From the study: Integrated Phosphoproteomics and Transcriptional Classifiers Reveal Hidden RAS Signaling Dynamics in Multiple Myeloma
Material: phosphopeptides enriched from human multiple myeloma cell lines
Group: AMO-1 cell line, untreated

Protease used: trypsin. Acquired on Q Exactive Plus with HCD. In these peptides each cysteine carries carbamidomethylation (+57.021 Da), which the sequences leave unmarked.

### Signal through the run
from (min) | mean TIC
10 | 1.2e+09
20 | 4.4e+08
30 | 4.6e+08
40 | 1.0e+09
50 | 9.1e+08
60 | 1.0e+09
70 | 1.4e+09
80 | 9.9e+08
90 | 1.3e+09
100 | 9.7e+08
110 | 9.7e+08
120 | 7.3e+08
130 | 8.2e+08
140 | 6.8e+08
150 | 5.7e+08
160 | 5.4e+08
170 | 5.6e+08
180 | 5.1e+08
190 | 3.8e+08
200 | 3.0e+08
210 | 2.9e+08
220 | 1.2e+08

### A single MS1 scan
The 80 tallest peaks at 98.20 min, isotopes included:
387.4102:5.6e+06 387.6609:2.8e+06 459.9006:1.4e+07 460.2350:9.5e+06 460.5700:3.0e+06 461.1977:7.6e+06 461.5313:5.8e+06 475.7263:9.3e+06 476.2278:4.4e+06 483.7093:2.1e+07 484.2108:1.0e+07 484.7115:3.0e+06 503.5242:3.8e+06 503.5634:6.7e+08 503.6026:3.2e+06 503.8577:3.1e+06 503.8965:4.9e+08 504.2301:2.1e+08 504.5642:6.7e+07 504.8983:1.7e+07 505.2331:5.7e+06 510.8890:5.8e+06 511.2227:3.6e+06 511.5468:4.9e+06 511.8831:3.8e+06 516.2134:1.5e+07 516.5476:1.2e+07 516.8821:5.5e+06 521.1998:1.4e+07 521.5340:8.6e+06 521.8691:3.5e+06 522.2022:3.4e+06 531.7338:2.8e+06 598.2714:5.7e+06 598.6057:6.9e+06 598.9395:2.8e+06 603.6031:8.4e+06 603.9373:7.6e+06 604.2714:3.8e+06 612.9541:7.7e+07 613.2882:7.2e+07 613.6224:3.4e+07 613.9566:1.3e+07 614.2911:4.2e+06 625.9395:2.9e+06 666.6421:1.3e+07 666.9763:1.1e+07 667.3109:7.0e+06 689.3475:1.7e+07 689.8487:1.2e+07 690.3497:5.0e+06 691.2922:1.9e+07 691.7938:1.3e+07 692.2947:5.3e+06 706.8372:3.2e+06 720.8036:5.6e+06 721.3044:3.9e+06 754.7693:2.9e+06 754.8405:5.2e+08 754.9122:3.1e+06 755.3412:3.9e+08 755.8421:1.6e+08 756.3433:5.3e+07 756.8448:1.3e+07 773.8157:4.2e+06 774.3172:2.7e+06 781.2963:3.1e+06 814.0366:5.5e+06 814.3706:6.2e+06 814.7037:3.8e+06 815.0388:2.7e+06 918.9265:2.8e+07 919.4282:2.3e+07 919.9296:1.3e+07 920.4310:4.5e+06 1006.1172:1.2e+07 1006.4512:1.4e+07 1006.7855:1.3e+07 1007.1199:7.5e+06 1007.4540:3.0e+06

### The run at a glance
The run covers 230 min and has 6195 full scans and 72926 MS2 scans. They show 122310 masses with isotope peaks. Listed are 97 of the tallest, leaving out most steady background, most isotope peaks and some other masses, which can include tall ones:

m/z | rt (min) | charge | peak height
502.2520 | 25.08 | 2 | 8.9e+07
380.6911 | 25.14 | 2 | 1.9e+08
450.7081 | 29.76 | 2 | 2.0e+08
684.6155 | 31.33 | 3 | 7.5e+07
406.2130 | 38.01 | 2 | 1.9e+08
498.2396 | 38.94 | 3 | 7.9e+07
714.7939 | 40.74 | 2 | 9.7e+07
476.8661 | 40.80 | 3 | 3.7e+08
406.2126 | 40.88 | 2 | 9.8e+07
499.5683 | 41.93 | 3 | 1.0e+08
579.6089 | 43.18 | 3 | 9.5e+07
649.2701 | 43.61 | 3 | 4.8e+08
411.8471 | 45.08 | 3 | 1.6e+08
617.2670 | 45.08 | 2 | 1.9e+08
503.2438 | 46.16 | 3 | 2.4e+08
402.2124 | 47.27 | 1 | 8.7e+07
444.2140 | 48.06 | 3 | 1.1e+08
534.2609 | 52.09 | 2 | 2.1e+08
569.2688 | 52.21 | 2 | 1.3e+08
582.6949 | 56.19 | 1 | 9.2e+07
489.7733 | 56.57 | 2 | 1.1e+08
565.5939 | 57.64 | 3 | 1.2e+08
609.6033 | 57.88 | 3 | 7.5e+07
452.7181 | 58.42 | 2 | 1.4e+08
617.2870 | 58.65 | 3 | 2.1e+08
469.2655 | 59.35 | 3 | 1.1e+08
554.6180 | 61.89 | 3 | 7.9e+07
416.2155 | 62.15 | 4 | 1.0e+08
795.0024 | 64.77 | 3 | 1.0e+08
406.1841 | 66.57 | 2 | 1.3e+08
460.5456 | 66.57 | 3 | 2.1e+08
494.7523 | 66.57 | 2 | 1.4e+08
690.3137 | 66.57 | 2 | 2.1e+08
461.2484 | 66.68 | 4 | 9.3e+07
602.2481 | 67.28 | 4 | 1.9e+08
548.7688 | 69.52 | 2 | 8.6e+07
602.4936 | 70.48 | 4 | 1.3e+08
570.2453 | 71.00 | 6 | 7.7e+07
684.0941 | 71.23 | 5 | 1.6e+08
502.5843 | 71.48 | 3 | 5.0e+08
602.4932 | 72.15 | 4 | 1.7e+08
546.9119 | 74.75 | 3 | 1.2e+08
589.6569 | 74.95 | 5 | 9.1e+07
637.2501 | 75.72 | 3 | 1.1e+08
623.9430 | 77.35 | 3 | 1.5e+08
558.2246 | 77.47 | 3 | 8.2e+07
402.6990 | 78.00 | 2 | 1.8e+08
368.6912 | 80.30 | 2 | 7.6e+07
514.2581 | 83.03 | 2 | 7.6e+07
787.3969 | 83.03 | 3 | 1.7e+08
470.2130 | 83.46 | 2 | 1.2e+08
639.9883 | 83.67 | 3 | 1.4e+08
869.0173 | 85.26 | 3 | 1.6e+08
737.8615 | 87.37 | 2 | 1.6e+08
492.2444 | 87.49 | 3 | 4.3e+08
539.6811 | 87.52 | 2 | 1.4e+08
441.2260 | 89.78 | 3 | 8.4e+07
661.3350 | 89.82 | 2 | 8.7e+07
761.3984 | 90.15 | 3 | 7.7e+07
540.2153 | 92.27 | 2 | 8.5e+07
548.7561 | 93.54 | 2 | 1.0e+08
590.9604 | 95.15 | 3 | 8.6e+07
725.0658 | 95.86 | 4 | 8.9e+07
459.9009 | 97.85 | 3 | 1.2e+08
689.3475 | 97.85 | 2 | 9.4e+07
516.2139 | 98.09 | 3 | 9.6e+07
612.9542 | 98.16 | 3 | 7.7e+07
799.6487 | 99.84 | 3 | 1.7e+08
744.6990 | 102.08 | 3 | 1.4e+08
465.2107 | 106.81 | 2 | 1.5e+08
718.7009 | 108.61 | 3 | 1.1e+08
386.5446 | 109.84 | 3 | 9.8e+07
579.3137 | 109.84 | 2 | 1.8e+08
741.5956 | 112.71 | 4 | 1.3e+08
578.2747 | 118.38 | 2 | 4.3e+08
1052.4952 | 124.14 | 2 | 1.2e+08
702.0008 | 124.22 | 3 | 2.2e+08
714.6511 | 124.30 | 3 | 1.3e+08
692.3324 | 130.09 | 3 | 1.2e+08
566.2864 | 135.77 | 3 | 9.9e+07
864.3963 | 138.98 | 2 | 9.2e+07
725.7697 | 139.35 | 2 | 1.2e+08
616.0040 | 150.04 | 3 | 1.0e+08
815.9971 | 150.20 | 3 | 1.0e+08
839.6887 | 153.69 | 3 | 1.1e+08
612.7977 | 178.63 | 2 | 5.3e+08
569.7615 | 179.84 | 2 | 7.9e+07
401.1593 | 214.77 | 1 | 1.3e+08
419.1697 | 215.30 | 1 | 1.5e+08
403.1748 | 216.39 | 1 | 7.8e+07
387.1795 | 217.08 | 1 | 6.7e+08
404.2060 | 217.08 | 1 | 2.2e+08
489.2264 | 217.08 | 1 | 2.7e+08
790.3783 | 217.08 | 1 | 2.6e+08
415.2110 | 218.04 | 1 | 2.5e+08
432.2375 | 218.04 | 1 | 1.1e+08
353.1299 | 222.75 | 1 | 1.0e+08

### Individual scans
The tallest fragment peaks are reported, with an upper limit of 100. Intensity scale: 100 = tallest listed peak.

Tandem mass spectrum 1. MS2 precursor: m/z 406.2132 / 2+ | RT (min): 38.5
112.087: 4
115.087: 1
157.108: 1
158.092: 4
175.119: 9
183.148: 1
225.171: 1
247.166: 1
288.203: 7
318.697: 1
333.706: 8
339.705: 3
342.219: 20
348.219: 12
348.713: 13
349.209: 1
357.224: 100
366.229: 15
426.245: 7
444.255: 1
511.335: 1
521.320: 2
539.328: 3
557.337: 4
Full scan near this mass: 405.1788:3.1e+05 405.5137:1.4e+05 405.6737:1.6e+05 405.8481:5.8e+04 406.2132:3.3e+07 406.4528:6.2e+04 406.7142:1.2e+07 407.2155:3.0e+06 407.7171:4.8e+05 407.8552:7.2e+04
Peak annotations: imm R-17 at 112.087 | y(1)-18 at 157.108 | y(1)-17 at 158.092 | y(1) at 175.119 | b(4) at 342.219 | parent-98^2 at 357.224 | b(6)-98 at 539.328
Leading candidate: GKVGKS(ph)R
Estimated probability: 0.75
Not ruled out: none
From: pre-rRNA 2'-O-ribose RNA methyltransferase FTSJ3 (FTSJ3, Q8IY81), if the peptide is right

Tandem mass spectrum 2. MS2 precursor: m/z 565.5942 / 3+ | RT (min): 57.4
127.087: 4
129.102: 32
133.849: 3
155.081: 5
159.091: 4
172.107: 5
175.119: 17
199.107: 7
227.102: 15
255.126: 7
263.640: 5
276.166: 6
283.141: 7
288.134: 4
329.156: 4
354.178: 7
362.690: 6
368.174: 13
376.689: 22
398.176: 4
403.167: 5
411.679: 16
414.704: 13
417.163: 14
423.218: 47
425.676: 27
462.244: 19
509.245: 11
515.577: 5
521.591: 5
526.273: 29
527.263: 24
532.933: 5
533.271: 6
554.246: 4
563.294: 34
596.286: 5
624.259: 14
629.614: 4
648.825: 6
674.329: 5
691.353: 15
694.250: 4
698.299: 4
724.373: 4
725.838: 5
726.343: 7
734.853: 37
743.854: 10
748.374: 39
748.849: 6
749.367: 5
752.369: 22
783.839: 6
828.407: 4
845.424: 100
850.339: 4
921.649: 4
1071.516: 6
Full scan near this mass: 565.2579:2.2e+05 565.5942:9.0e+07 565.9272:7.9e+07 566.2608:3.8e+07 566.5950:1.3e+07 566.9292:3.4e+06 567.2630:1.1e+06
Peak annotations: int. PG-28 at 127.087 | int. PG at 155.081 | imm W at 159.091 | y(1) at 175.119 | int. PE-28 at 199.107 | int. PE at 227.102 | b(5)-98^2 at 263.640 | y(2) at 276.166 | b(3)-18 at 283.141 | int. TW at 288.134 | int. GDR at 329.156 | b(7)-98^2 at 376.689 | y(7)-17^2 at 414.704 | b(7)-17^2 at 417.163 | y(7)^2 at 423.218 | b(7)^2 at 425.676 | y(3) at 462.244 | b(5)-98 at 526.273 | y(9)-18^2 at 527.263 | parent-98^3 at 532.933 | parent-98^3+i at 533.271 | y(4) at 563.294 | b(5) at 624.259 | y(11)-98^2 at 648.825 | y(5)-17 at 674.329 | y(5) at 691.353 | y(13)-98^2 at 734.853 | y(6) at 748.374 | b(7)-98 at 752.369 | y(13)^2 at 783.839 | y(7)-17 at 828.407 | y(7) at 845.424 | b(7) at 850.339 | y(9) at 1071.516
Leading candidate: KGDRS(ph)PEPGQTWTR
Estimated probability: 0.99
Not ruled out: none
From: Neuroblast differentiation-associated protein AHNAK (AHNAK, Q09666)

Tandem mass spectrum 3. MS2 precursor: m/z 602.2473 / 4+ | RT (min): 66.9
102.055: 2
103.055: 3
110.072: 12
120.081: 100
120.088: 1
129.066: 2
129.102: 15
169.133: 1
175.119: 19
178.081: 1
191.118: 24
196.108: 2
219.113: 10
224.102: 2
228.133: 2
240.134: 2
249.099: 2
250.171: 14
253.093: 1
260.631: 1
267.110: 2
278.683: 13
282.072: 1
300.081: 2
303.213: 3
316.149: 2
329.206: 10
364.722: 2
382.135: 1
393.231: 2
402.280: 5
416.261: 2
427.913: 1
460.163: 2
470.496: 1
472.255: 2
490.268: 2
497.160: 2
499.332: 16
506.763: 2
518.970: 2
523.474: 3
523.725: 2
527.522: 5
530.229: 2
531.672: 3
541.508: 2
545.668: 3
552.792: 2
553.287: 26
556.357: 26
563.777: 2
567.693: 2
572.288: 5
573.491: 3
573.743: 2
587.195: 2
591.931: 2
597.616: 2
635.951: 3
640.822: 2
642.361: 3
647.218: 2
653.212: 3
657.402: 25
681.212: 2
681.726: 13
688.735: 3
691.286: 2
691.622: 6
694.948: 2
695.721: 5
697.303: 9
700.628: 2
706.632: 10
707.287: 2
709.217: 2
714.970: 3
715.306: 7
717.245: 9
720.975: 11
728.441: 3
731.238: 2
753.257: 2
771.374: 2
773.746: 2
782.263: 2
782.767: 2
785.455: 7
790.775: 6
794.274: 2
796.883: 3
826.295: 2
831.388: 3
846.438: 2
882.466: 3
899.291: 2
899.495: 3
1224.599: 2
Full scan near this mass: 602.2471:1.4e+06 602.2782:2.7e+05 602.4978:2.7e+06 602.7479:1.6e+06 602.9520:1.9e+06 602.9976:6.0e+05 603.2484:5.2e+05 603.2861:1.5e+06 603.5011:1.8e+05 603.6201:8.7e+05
Peak annotations: imm E at 102.055 | imm H at 110.072 | imm F at 120.081 | int. GA at 129.066 | y(1) at 175.119 | a(2) at 191.118 | b(2) at 219.113 | int. EH-18 at 249.099 | y(4)^2 at 250.171 | int. HD at 253.093 | int. EH at 267.110 | y(5)^2 at 278.683 | y(2) at 303.213 | y(6)^2 at 329.206 | y(7)^2 at 364.722 | int. DEH at 382.135 | y(8)^2 at 393.231 | y(3) at 402.280 | int. DDEH at 497.160 | y(4) at 499.332 | y(5) at 556.357 | y(11)-17^2 at 563.777 | y(11)^2 at 572.288 | y(16)^3 at 597.616 | y(17)^3 at 635.951 | y(12)^2 at 640.822 | b(6)-98 at 647.218 | y(6) at 657.402 | y(7) at 728.441 | y(8) at 785.455 | b(14)-98^2 at 790.775 | b(15)-98^2 at 826.295 | y(15)^2 at 831.388 | y(9)-17 at 882.466 | y(9) at 899.495
Leading candidate: FAS(ph)DDEHDEHDENGATGPVKR
Estimated probability: 0.99
Not ruled out: none
From: Lupus La protein (SSB, P05455)

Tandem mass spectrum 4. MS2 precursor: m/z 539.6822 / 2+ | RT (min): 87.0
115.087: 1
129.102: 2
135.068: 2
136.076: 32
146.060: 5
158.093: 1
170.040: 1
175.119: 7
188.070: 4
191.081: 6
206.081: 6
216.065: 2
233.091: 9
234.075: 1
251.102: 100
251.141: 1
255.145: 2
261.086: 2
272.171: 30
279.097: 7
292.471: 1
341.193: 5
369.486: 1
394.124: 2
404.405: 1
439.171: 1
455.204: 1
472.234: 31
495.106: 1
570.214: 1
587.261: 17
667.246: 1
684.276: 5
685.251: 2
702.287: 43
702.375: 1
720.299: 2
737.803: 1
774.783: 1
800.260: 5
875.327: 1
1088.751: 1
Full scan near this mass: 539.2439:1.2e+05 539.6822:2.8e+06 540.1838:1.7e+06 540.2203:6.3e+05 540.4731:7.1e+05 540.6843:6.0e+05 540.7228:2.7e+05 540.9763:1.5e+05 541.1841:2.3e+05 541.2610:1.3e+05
Peak annotations: imm Y at 136.076 | y(1)-17 at 158.093 | y(1) at 175.119 | a(2) at 251.102 | y(2)-17 at 255.145 | b(2)-18 at 261.086 | y(2) at 272.171 | b(2) at 279.097 | y(3)-98 at 341.193 | b(3) at 394.124 | y(3) at 439.171 | y(4)-98 at 472.234 | y(4) at 570.214 | y(5)-98 at 587.261 | y(6)-98 at 702.287 | y(6) at 800.260
Leading candidate: DYDDMS(ph)PR
Estimated probability: 0.99
Not ruled out: none
From: Heterogeneous nuclear ribonucleoprotein K (HNRNPK, P61978)

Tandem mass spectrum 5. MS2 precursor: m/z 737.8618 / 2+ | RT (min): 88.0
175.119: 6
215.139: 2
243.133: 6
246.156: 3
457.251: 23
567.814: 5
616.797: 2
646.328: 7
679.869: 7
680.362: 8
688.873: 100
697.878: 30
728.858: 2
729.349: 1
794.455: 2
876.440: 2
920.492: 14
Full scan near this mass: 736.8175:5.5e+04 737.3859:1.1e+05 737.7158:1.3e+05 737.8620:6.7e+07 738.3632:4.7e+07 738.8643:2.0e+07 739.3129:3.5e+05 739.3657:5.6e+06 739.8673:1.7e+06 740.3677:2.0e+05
Peak annotations: y(1) at 175.119 | a(2) at 215.139 | b(2) at 243.133 | y(2) at 246.156 | y(4) at 457.251 | y(11)-98^2 at 567.814 | y(11)^2 at 616.797 | parent-98^2 at 688.873 | parent-18^2 at 728.858 | parent-17^2 at 729.349 | b(7) at 794.455 | b(9)-98 at 920.492
Leading candidate: LELQGPRGS(ph)PNAR
Estimated probability: 0.90
Not ruled out: none
From: Nucleolin (NCL, P19338)

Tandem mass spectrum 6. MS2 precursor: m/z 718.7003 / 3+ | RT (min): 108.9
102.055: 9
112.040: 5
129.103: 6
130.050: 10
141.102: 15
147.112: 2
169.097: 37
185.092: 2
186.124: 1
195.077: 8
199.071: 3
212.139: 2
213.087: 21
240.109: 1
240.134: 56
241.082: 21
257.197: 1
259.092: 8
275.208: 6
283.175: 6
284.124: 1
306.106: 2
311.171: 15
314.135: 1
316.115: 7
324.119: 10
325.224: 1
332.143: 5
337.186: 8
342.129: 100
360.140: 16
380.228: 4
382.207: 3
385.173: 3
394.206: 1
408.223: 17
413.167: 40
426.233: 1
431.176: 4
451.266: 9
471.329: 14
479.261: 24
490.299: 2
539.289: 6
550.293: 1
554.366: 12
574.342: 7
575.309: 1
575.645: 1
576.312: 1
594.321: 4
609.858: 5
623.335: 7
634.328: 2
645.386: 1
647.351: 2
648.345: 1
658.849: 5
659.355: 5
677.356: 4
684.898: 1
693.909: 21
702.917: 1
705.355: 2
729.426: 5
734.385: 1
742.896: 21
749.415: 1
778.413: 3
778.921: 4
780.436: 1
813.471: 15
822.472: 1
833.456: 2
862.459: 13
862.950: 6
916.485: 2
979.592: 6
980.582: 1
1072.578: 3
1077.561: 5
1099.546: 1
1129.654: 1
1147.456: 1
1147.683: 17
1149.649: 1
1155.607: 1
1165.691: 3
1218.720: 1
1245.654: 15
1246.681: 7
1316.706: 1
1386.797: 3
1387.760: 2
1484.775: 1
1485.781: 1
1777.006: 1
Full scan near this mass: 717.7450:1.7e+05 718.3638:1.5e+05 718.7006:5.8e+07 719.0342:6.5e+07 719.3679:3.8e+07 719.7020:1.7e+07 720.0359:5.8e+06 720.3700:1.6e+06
Peak annotations: a(1) at 102.055 | y(1)-18 at 129.103 | b(1) at 130.050 | int. AP-28 at 141.102 | y(1) at 147.112 | int. AP at 169.097 | int. APA at 240.134 | b(2)-18 at 241.082 | y(2)-18 at 257.197 | b(2) at 259.092 | y(2) at 275.208 | int. APAA at 311.171 | int. PVK at 325.224 | a(3) at 332.143 | int. PAAP at 337.186 | b(3)-18 at 342.129 | b(3) at 360.140 | y(6)-17^2 at 382.207 | int. PAAPA at 408.223 | b(4)-18 at 413.167 | int. PAEK at 426.233 | b(4) at 431.176 | y(4) at 471.329 | int. PAAPAA at 479.261 | y(9)-98^2 at 490.299 | y(9)^2 at 539.289 | y(5)-98 at 554.366 | y(11)-98^2 at 574.342 | int. PAPAEK at 594.321 | y(12)-98^2 at 609.858 | y(11)^2 at 623.335 | y(5)-18 at 634.328 | y(13)-98^2 at 645.386 | y(12)^2 at 658.849 | y(12)^2+i at 659.355 | y(14)-98^2 at 693.909 | y(15)-98^2 at 729.426 | y(14)-17^2 at 734.385 | y(14)^2 at 742.896 | y(15)^2 at 778.413 | y(15)^2+i at 778.921 | y(6) at 780.436 | y(17)-98^2 at 813.471 | y(17)^2 at 862.459 | y(9)-98 at 979.592 | y(9) at 1077.561 | y(11)-98 at 1147.683 | y(12)-98 at 1218.720 | y(11) at 1245.654 | y(12) at 1316.706 | y(14)-98 at 1386.797 | y(14) at 1484.775 | y(14)+i at 1485.781
Leading candidate: (ac)-SETAPAAPAAPAPAEKT(ph)PVKK
Estimated probability: 0.99
Not ruled out: none
From: Histone H1.4 (H1-4, P10412)

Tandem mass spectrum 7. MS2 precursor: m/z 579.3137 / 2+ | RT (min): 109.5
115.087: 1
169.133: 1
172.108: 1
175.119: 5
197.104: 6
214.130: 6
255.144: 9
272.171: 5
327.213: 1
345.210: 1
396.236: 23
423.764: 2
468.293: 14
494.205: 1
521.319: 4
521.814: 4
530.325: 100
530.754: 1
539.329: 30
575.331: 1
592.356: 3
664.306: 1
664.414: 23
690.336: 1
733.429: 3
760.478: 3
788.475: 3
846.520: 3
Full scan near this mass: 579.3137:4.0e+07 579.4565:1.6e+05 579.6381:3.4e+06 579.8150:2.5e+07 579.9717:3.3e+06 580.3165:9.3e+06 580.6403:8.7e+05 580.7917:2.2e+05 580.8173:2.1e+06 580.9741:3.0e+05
Peak annotations: y(1) at 175.119 | b(2)-17 at 197.104 | b(2) at 214.130 | y(2)-17 at 255.144 | y(2) at 272.171 | b(3) at 327.213 | b(7)-98^2 at 345.210 | b(4)-98 at 396.236 | y(8)-98^2 at 423.764 | y(4) at 468.293 | parent-98^2 at 530.325 | b(6)-98 at 592.356 | y(6) at 664.414 | b(6) at 690.336 | y(7)-98 at 733.429 | b(8)-98 at 788.475 | y(8)-98 at 846.520
Leading candidate: GRLS(ph)PVPVPR
Estimated probability: 0.99
Not ruled out: none
From: RNA-binding protein Raly (RALY, Q9UKM9)

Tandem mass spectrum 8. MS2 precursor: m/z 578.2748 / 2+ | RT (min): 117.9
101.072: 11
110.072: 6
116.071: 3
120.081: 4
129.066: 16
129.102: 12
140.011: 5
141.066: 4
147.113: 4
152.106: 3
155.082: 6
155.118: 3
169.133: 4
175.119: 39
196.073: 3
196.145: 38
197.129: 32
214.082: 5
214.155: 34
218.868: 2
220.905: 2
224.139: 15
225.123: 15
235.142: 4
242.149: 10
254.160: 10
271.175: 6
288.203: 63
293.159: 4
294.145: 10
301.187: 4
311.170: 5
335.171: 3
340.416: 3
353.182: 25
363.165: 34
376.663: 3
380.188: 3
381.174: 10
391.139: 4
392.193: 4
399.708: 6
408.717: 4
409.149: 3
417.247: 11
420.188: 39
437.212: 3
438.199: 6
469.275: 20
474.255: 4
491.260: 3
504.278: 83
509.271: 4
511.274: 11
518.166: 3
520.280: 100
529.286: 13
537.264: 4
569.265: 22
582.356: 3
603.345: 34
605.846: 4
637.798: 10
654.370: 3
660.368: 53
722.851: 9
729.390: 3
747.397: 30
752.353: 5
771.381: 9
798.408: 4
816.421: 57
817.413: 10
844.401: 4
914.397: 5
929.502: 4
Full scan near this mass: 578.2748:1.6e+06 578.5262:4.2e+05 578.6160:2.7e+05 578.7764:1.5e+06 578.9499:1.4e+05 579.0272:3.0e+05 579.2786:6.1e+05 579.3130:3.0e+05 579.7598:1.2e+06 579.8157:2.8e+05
Peak annotations: a(1) at 101.072 | y(1) at 175.119 | a(2) at 214.155 | b(2)-18 at 224.139 | b(2)-17 at 225.123 | b(2) at 242.149 | y(2)-17 at 271.175 | y(2) at 288.203 | b(3)-98 at 311.170 | b(3)-18 at 391.139 | y(8)-98^2 at 408.717 | b(3) at 409.149 | y(3) at 417.247 | y(4) at 504.278 | parent-98^2 at 529.286 | parent-18^2 at 569.265 | y(5) at 603.345 | y(6) at 660.368 | y(7)-18 at 729.390 | y(7) at 747.397 | y(8)-98 at 816.421 | y(8) at 914.397 | y(9)-98 at 929.502
Leading candidate: QLS(ph)SGVSEIR
Estimated probability: 0.99
Not ruled out: none
From: Heat shock protein beta-1 (HSPB1, P04792)

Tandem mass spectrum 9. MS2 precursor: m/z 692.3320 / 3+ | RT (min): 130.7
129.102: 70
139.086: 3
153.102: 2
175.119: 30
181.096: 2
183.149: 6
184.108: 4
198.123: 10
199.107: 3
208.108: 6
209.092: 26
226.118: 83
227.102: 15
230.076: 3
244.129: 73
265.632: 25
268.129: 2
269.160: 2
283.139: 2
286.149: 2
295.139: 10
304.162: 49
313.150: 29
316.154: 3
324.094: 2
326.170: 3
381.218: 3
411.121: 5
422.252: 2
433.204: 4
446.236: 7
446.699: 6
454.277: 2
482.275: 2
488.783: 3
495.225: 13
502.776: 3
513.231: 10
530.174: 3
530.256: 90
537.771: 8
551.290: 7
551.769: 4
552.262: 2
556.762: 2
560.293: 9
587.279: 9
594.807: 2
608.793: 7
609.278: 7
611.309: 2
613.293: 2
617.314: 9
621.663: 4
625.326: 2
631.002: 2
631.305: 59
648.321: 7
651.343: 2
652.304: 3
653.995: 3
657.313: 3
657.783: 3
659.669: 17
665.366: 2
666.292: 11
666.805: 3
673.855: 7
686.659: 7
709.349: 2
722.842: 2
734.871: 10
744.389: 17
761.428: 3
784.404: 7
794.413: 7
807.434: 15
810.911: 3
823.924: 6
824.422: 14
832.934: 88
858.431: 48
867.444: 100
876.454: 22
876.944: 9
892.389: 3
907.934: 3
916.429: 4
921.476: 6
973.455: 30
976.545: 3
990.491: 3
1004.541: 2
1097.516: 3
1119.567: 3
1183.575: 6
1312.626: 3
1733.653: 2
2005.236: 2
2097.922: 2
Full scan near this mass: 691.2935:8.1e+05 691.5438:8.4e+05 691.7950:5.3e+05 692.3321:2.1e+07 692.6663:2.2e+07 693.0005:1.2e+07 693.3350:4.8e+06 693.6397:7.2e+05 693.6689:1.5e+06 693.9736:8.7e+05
Peak annotations: y(1) at 175.119 | int. TP-18 at 181.096 | int. TP at 199.107 | b(2)-18 at 226.118 | b(2)-17 at 227.102 | int. DN at 230.076 | b(2) at 244.129 | y(4)^2 at 265.632 | y(2)-18 at 286.149 | y(2) at 304.162 | b(3)-98 at 313.150 | y(5)^2 at 316.154 | int. PID at 326.170 | b(3) at 411.121 | y(3) at 433.204 | b(8)-98^2 at 446.236 | b(7)^2 at 446.699 | b(8)^2 at 495.225 | b(9)-98^2 at 502.776 | y(4)-17 at 513.231 | y(4) at 530.256 | b(9)^2 at 551.769 | b(10)-98^2 at 560.293 | b(10)^2 at 609.278 | y(5)-18 at 613.293 | b(11)-98^2 at 617.314 | y(5) at 631.305 | b(11)-17^2 at 657.783 | parent-98^3 at 659.669 | b(6)-98 at 665.366 | b(11)^2 at 666.292 | b(12)-98^2 at 673.855 | parent-17^3 at 686.659 | b(12)^2 at 722.842 | y(12)^2 at 734.871 | y(6) at 744.389 | y(13)^2 at 784.404 | b(7)-98 at 794.413 | y(14)-18^2 at 823.924 | y(14)-17^2 at 824.422 | y(14)^2 at 832.934 | y(7) at 858.431 | y(15)-98^2 at 867.444 | b(7) at 892.389 | y(15)^2 at 916.429 | y(8) at 973.455 | b(9)-98 at 1004.541 | b(10)-98 at 1119.567 | y(10) at 1183.575 | y(11) at 1312.626
Leading candidate: DKS(ph)PVREPIDNLTPEER
Estimated probability: 0.99
Not ruled out: none
From: RNA-binding protein 39 (RBM39, Q14498)

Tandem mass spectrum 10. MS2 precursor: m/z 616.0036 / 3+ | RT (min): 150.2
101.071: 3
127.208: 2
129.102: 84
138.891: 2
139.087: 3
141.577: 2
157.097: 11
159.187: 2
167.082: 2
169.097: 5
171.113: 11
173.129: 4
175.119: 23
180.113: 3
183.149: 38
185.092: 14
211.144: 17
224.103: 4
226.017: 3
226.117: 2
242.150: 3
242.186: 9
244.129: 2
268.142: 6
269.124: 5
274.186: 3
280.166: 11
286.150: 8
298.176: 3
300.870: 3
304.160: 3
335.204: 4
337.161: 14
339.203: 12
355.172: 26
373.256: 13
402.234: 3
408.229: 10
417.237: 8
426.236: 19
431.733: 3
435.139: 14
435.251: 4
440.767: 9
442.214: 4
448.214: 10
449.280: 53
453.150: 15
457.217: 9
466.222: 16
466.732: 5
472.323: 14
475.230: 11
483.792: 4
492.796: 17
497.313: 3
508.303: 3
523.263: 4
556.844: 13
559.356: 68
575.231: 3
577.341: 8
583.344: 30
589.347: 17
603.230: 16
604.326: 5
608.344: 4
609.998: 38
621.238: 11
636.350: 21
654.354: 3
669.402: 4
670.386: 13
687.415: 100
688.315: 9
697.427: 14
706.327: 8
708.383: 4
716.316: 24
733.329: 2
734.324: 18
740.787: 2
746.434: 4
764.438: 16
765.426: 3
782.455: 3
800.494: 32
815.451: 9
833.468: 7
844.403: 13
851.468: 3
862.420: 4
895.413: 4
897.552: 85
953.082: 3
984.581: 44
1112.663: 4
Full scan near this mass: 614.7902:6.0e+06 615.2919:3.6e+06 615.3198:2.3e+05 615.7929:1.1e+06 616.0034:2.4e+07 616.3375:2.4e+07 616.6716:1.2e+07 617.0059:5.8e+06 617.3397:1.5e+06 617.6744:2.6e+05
Peak annotations: imm Q at 101.071 | int. SP-28 at 157.097 | int. SP-18 at 167.082 | int. PA at 169.097 | y(1) at 175.119 | int. PL-28 at 183.149 | int. SP at 185.092 | int. PL at 211.144 | int. LQ at 242.150 | int. LK at 242.186 | b(2)-18 at 268.142 | b(2)-17 at 269.124 | y(2) at 274.186 | int. SPL-18 at 280.166 | b(2) at 286.150 | int. SPL at 298.176 | y(6)-18^2 at 335.204 | int. PLQ at 339.203 | b(3)-98 at 355.172 | y(3) at 373.256 | b(8)-98^2 at 426.236 | b(3)-18 at 435.139 | y(8)-17^2 at 440.767 | y(8)^2 at 449.280 | b(3) at 453.150 | b(8)-18^2 at 466.222 | y(4) at 472.323 | b(8)^2 at 475.230 | y(9)-18^2 at 483.792 | y(9)^2 at 492.796 | b(5)-98 at 523.263 | y(10)^2 at 556.844 | y(5) at 559.356 | parent-98^3 at 583.344 | b(5)-18 at 603.230 | parent-18^3 at 609.998 | b(5) at 621.238 | b(6)-98 at 636.350 | y(6)-18 at 669.402 | y(6)-17 at 670.386 | y(6) at 687.415 | y(13)^2 at 697.427 | a(6) at 706.327 | b(6)-18 at 716.316 | b(6) at 734.324 | b(7)-98 at 764.438 | y(7) at 800.494 | b(7)-18 at 844.403 | b(8)-98 at 851.468 | b(7) at 862.420 | y(8) at 897.552 | y(9) at 984.581
Leading candidate: ERS(ph)PALKSPLQSVVVR
Estimated probability: 0.99
Not ruled out: none
From: Thyroid hormone receptor-associated protein 3 (THRAP3, Q9Y2W1)

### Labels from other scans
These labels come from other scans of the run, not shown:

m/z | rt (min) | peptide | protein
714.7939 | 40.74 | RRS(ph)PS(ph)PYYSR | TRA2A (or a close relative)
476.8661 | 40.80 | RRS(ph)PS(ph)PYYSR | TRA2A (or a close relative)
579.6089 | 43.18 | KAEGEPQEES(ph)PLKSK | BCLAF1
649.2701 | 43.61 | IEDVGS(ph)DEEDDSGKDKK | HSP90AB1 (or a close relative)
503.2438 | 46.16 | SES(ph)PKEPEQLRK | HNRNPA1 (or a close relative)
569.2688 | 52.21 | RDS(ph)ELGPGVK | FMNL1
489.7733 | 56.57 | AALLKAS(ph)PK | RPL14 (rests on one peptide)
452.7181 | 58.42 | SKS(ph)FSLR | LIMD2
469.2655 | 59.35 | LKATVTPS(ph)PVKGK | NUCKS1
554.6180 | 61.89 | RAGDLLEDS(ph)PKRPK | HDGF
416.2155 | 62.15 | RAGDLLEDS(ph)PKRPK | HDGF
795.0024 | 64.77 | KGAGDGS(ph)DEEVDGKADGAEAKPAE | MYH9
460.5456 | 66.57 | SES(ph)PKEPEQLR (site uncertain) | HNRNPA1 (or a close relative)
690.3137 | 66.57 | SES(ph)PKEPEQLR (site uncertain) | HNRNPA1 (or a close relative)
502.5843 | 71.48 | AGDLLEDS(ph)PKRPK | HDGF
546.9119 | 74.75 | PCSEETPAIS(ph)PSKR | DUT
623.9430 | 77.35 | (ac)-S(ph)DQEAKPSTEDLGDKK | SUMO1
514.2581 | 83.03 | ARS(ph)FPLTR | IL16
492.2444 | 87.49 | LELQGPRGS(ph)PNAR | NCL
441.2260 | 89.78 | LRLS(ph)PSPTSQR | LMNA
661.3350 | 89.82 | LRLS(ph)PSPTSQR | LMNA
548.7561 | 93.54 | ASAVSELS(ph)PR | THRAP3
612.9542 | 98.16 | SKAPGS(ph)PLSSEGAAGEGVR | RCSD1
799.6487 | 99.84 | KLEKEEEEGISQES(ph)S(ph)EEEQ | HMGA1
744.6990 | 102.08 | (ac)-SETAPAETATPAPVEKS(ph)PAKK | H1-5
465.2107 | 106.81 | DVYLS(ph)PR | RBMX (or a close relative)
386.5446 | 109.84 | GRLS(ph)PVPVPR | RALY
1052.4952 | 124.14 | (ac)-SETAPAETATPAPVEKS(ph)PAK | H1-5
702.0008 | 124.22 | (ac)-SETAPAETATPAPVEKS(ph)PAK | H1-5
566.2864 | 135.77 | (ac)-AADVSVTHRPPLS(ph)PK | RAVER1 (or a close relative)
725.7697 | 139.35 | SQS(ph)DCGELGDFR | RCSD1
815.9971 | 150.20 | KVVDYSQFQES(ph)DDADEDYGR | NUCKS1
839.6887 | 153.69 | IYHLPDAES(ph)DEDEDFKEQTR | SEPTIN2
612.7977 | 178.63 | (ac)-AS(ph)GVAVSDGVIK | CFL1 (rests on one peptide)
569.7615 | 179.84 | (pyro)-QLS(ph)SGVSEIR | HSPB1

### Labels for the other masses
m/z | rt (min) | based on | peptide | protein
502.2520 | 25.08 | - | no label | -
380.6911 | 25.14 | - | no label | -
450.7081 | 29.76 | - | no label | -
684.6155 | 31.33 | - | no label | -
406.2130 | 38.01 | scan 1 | GKVGKS(ph)R (uncertain) | FTSJ3, if the peptide is right
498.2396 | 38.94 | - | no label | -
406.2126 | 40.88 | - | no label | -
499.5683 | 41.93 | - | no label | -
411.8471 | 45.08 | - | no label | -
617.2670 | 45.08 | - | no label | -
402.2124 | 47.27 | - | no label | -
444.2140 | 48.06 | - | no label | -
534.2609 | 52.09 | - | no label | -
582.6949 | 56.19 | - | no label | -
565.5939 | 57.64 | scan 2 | KGDRS(ph)PEPGQTWTR | AHNAK
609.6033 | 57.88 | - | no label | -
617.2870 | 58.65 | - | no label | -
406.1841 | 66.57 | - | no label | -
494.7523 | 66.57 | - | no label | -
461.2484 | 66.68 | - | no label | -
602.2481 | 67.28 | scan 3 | FAS(ph)DDEHDEHDENGATGPVKR | SSB
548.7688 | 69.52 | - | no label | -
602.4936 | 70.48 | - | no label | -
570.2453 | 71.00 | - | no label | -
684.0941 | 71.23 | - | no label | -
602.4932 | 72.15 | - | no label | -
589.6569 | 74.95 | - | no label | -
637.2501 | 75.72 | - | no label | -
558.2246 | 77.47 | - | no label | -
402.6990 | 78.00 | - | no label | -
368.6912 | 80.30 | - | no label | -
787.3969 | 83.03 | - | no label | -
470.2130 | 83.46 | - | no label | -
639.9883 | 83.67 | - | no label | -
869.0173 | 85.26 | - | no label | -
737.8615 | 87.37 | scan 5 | LELQGPRGS(ph)PNAR | NCL
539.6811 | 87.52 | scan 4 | DYDDMS(ph)PR | HNRNPK
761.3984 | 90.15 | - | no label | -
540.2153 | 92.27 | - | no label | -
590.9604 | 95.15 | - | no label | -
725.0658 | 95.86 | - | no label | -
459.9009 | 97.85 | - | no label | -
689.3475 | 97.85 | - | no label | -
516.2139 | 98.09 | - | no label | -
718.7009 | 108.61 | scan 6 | (ac)-SETAPAAPAAPAPAEKT(ph)PVKK | H1-4
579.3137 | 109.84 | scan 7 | GRLS(ph)PVPVPR | RALY
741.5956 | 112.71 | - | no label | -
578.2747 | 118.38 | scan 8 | QLS(ph)SGVSEIR | HSPB1
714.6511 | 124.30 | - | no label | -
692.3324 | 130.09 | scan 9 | DKS(ph)PVREPIDNLTPEER | RBM39
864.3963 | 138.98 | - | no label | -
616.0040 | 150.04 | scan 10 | ERS(ph)PALKSPLQSVVVR | THRAP3
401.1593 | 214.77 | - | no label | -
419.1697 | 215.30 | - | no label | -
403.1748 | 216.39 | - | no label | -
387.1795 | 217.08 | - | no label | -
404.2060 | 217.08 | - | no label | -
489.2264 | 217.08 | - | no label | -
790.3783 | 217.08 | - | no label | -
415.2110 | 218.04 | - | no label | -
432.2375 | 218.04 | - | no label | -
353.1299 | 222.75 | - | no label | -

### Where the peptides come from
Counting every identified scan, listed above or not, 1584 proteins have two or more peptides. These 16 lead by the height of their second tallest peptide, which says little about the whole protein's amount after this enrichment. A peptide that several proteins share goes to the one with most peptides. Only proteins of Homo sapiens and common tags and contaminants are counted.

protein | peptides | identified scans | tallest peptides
Heterogeneous nuclear ribonucleoprotein A1 (HNRNPA1, P09651) | 8 | 98 | 2.4e+08 2.1e+08 6.4e+06
Calnexin (CANX, P27824) | 6 | 207 | 6.7e+08 1.9e+08 3.0e+07
Histone H1.5 (H1-5, P16401) | 5 | 111 | 2.2e+08 1.4e+08 1.4e+07
Nuclear ubiquitous casein and cyclin-dependent kinase substrate 1 (NUCKS1, Q9H1E3) | 15 | 235 | 1.1e+08 1.0e+08 4.7e+07
Thyroid hormone receptor-associated protein 3 (THRAP3, Q9Y2W1) | 26 | 147 | 1.0e+08 1.0e+08 2.1e+07
Hepatoma-derived growth factor (HDGF, P51858) | 10 | 123 | 5.0e+08 1.0e+08 4.7e+07
CapZ-interacting protein (RCSD1, Q6JBY9) | 24 | 186 | 1.2e+08 7.7e+07 4.2e+07
DNA replication licensing factor MCM2 (MCM2, P49736) | 11 | 102 | 1.2e+08 7.0e+07 2.9e+07
Nucleolin (NCL, P19338) | 28 | 112 | 4.3e+08 6.4e+07 4.3e+07
Serine/arginine repetitive matrix protein 1 (SRRM1, Q8IYB3) | 50 | 473 | 7.0e+07 6.1e+07 6.1e+07
Neuroblast differentiation-associated protein AHNAK (AHNAK, Q09666) | 53 | 263 | 1.2e+08 5.8e+07 3.0e+07
Bcl-2-associated transcription factor 1 (BCLAF1, Q9NYF8) | 40 | 182 | 9.5e+07 5.2e+07 4.1e+07
Heterogeneous nuclear ribonucleoprotein K (HNRNPK, P61978) | 8 | 42 | 1.4e+08 5.2e+07 7.3e+06
Serine/arginine repetitive matrix protein 2 (SRRM2, Q9UQ35) | 101 | 552 | 6.8e+07 4.9e+07 4.5e+07
Splicing factor U2AF 65 kDa subunit (U2AF2, P26368) | 3 | 25 | 5.7e+07 4.9e+07 8.5e+06
Histone H1.4 (H1-4, P10412) | 3 | 57 | 1.1e+08 4.7e+07 0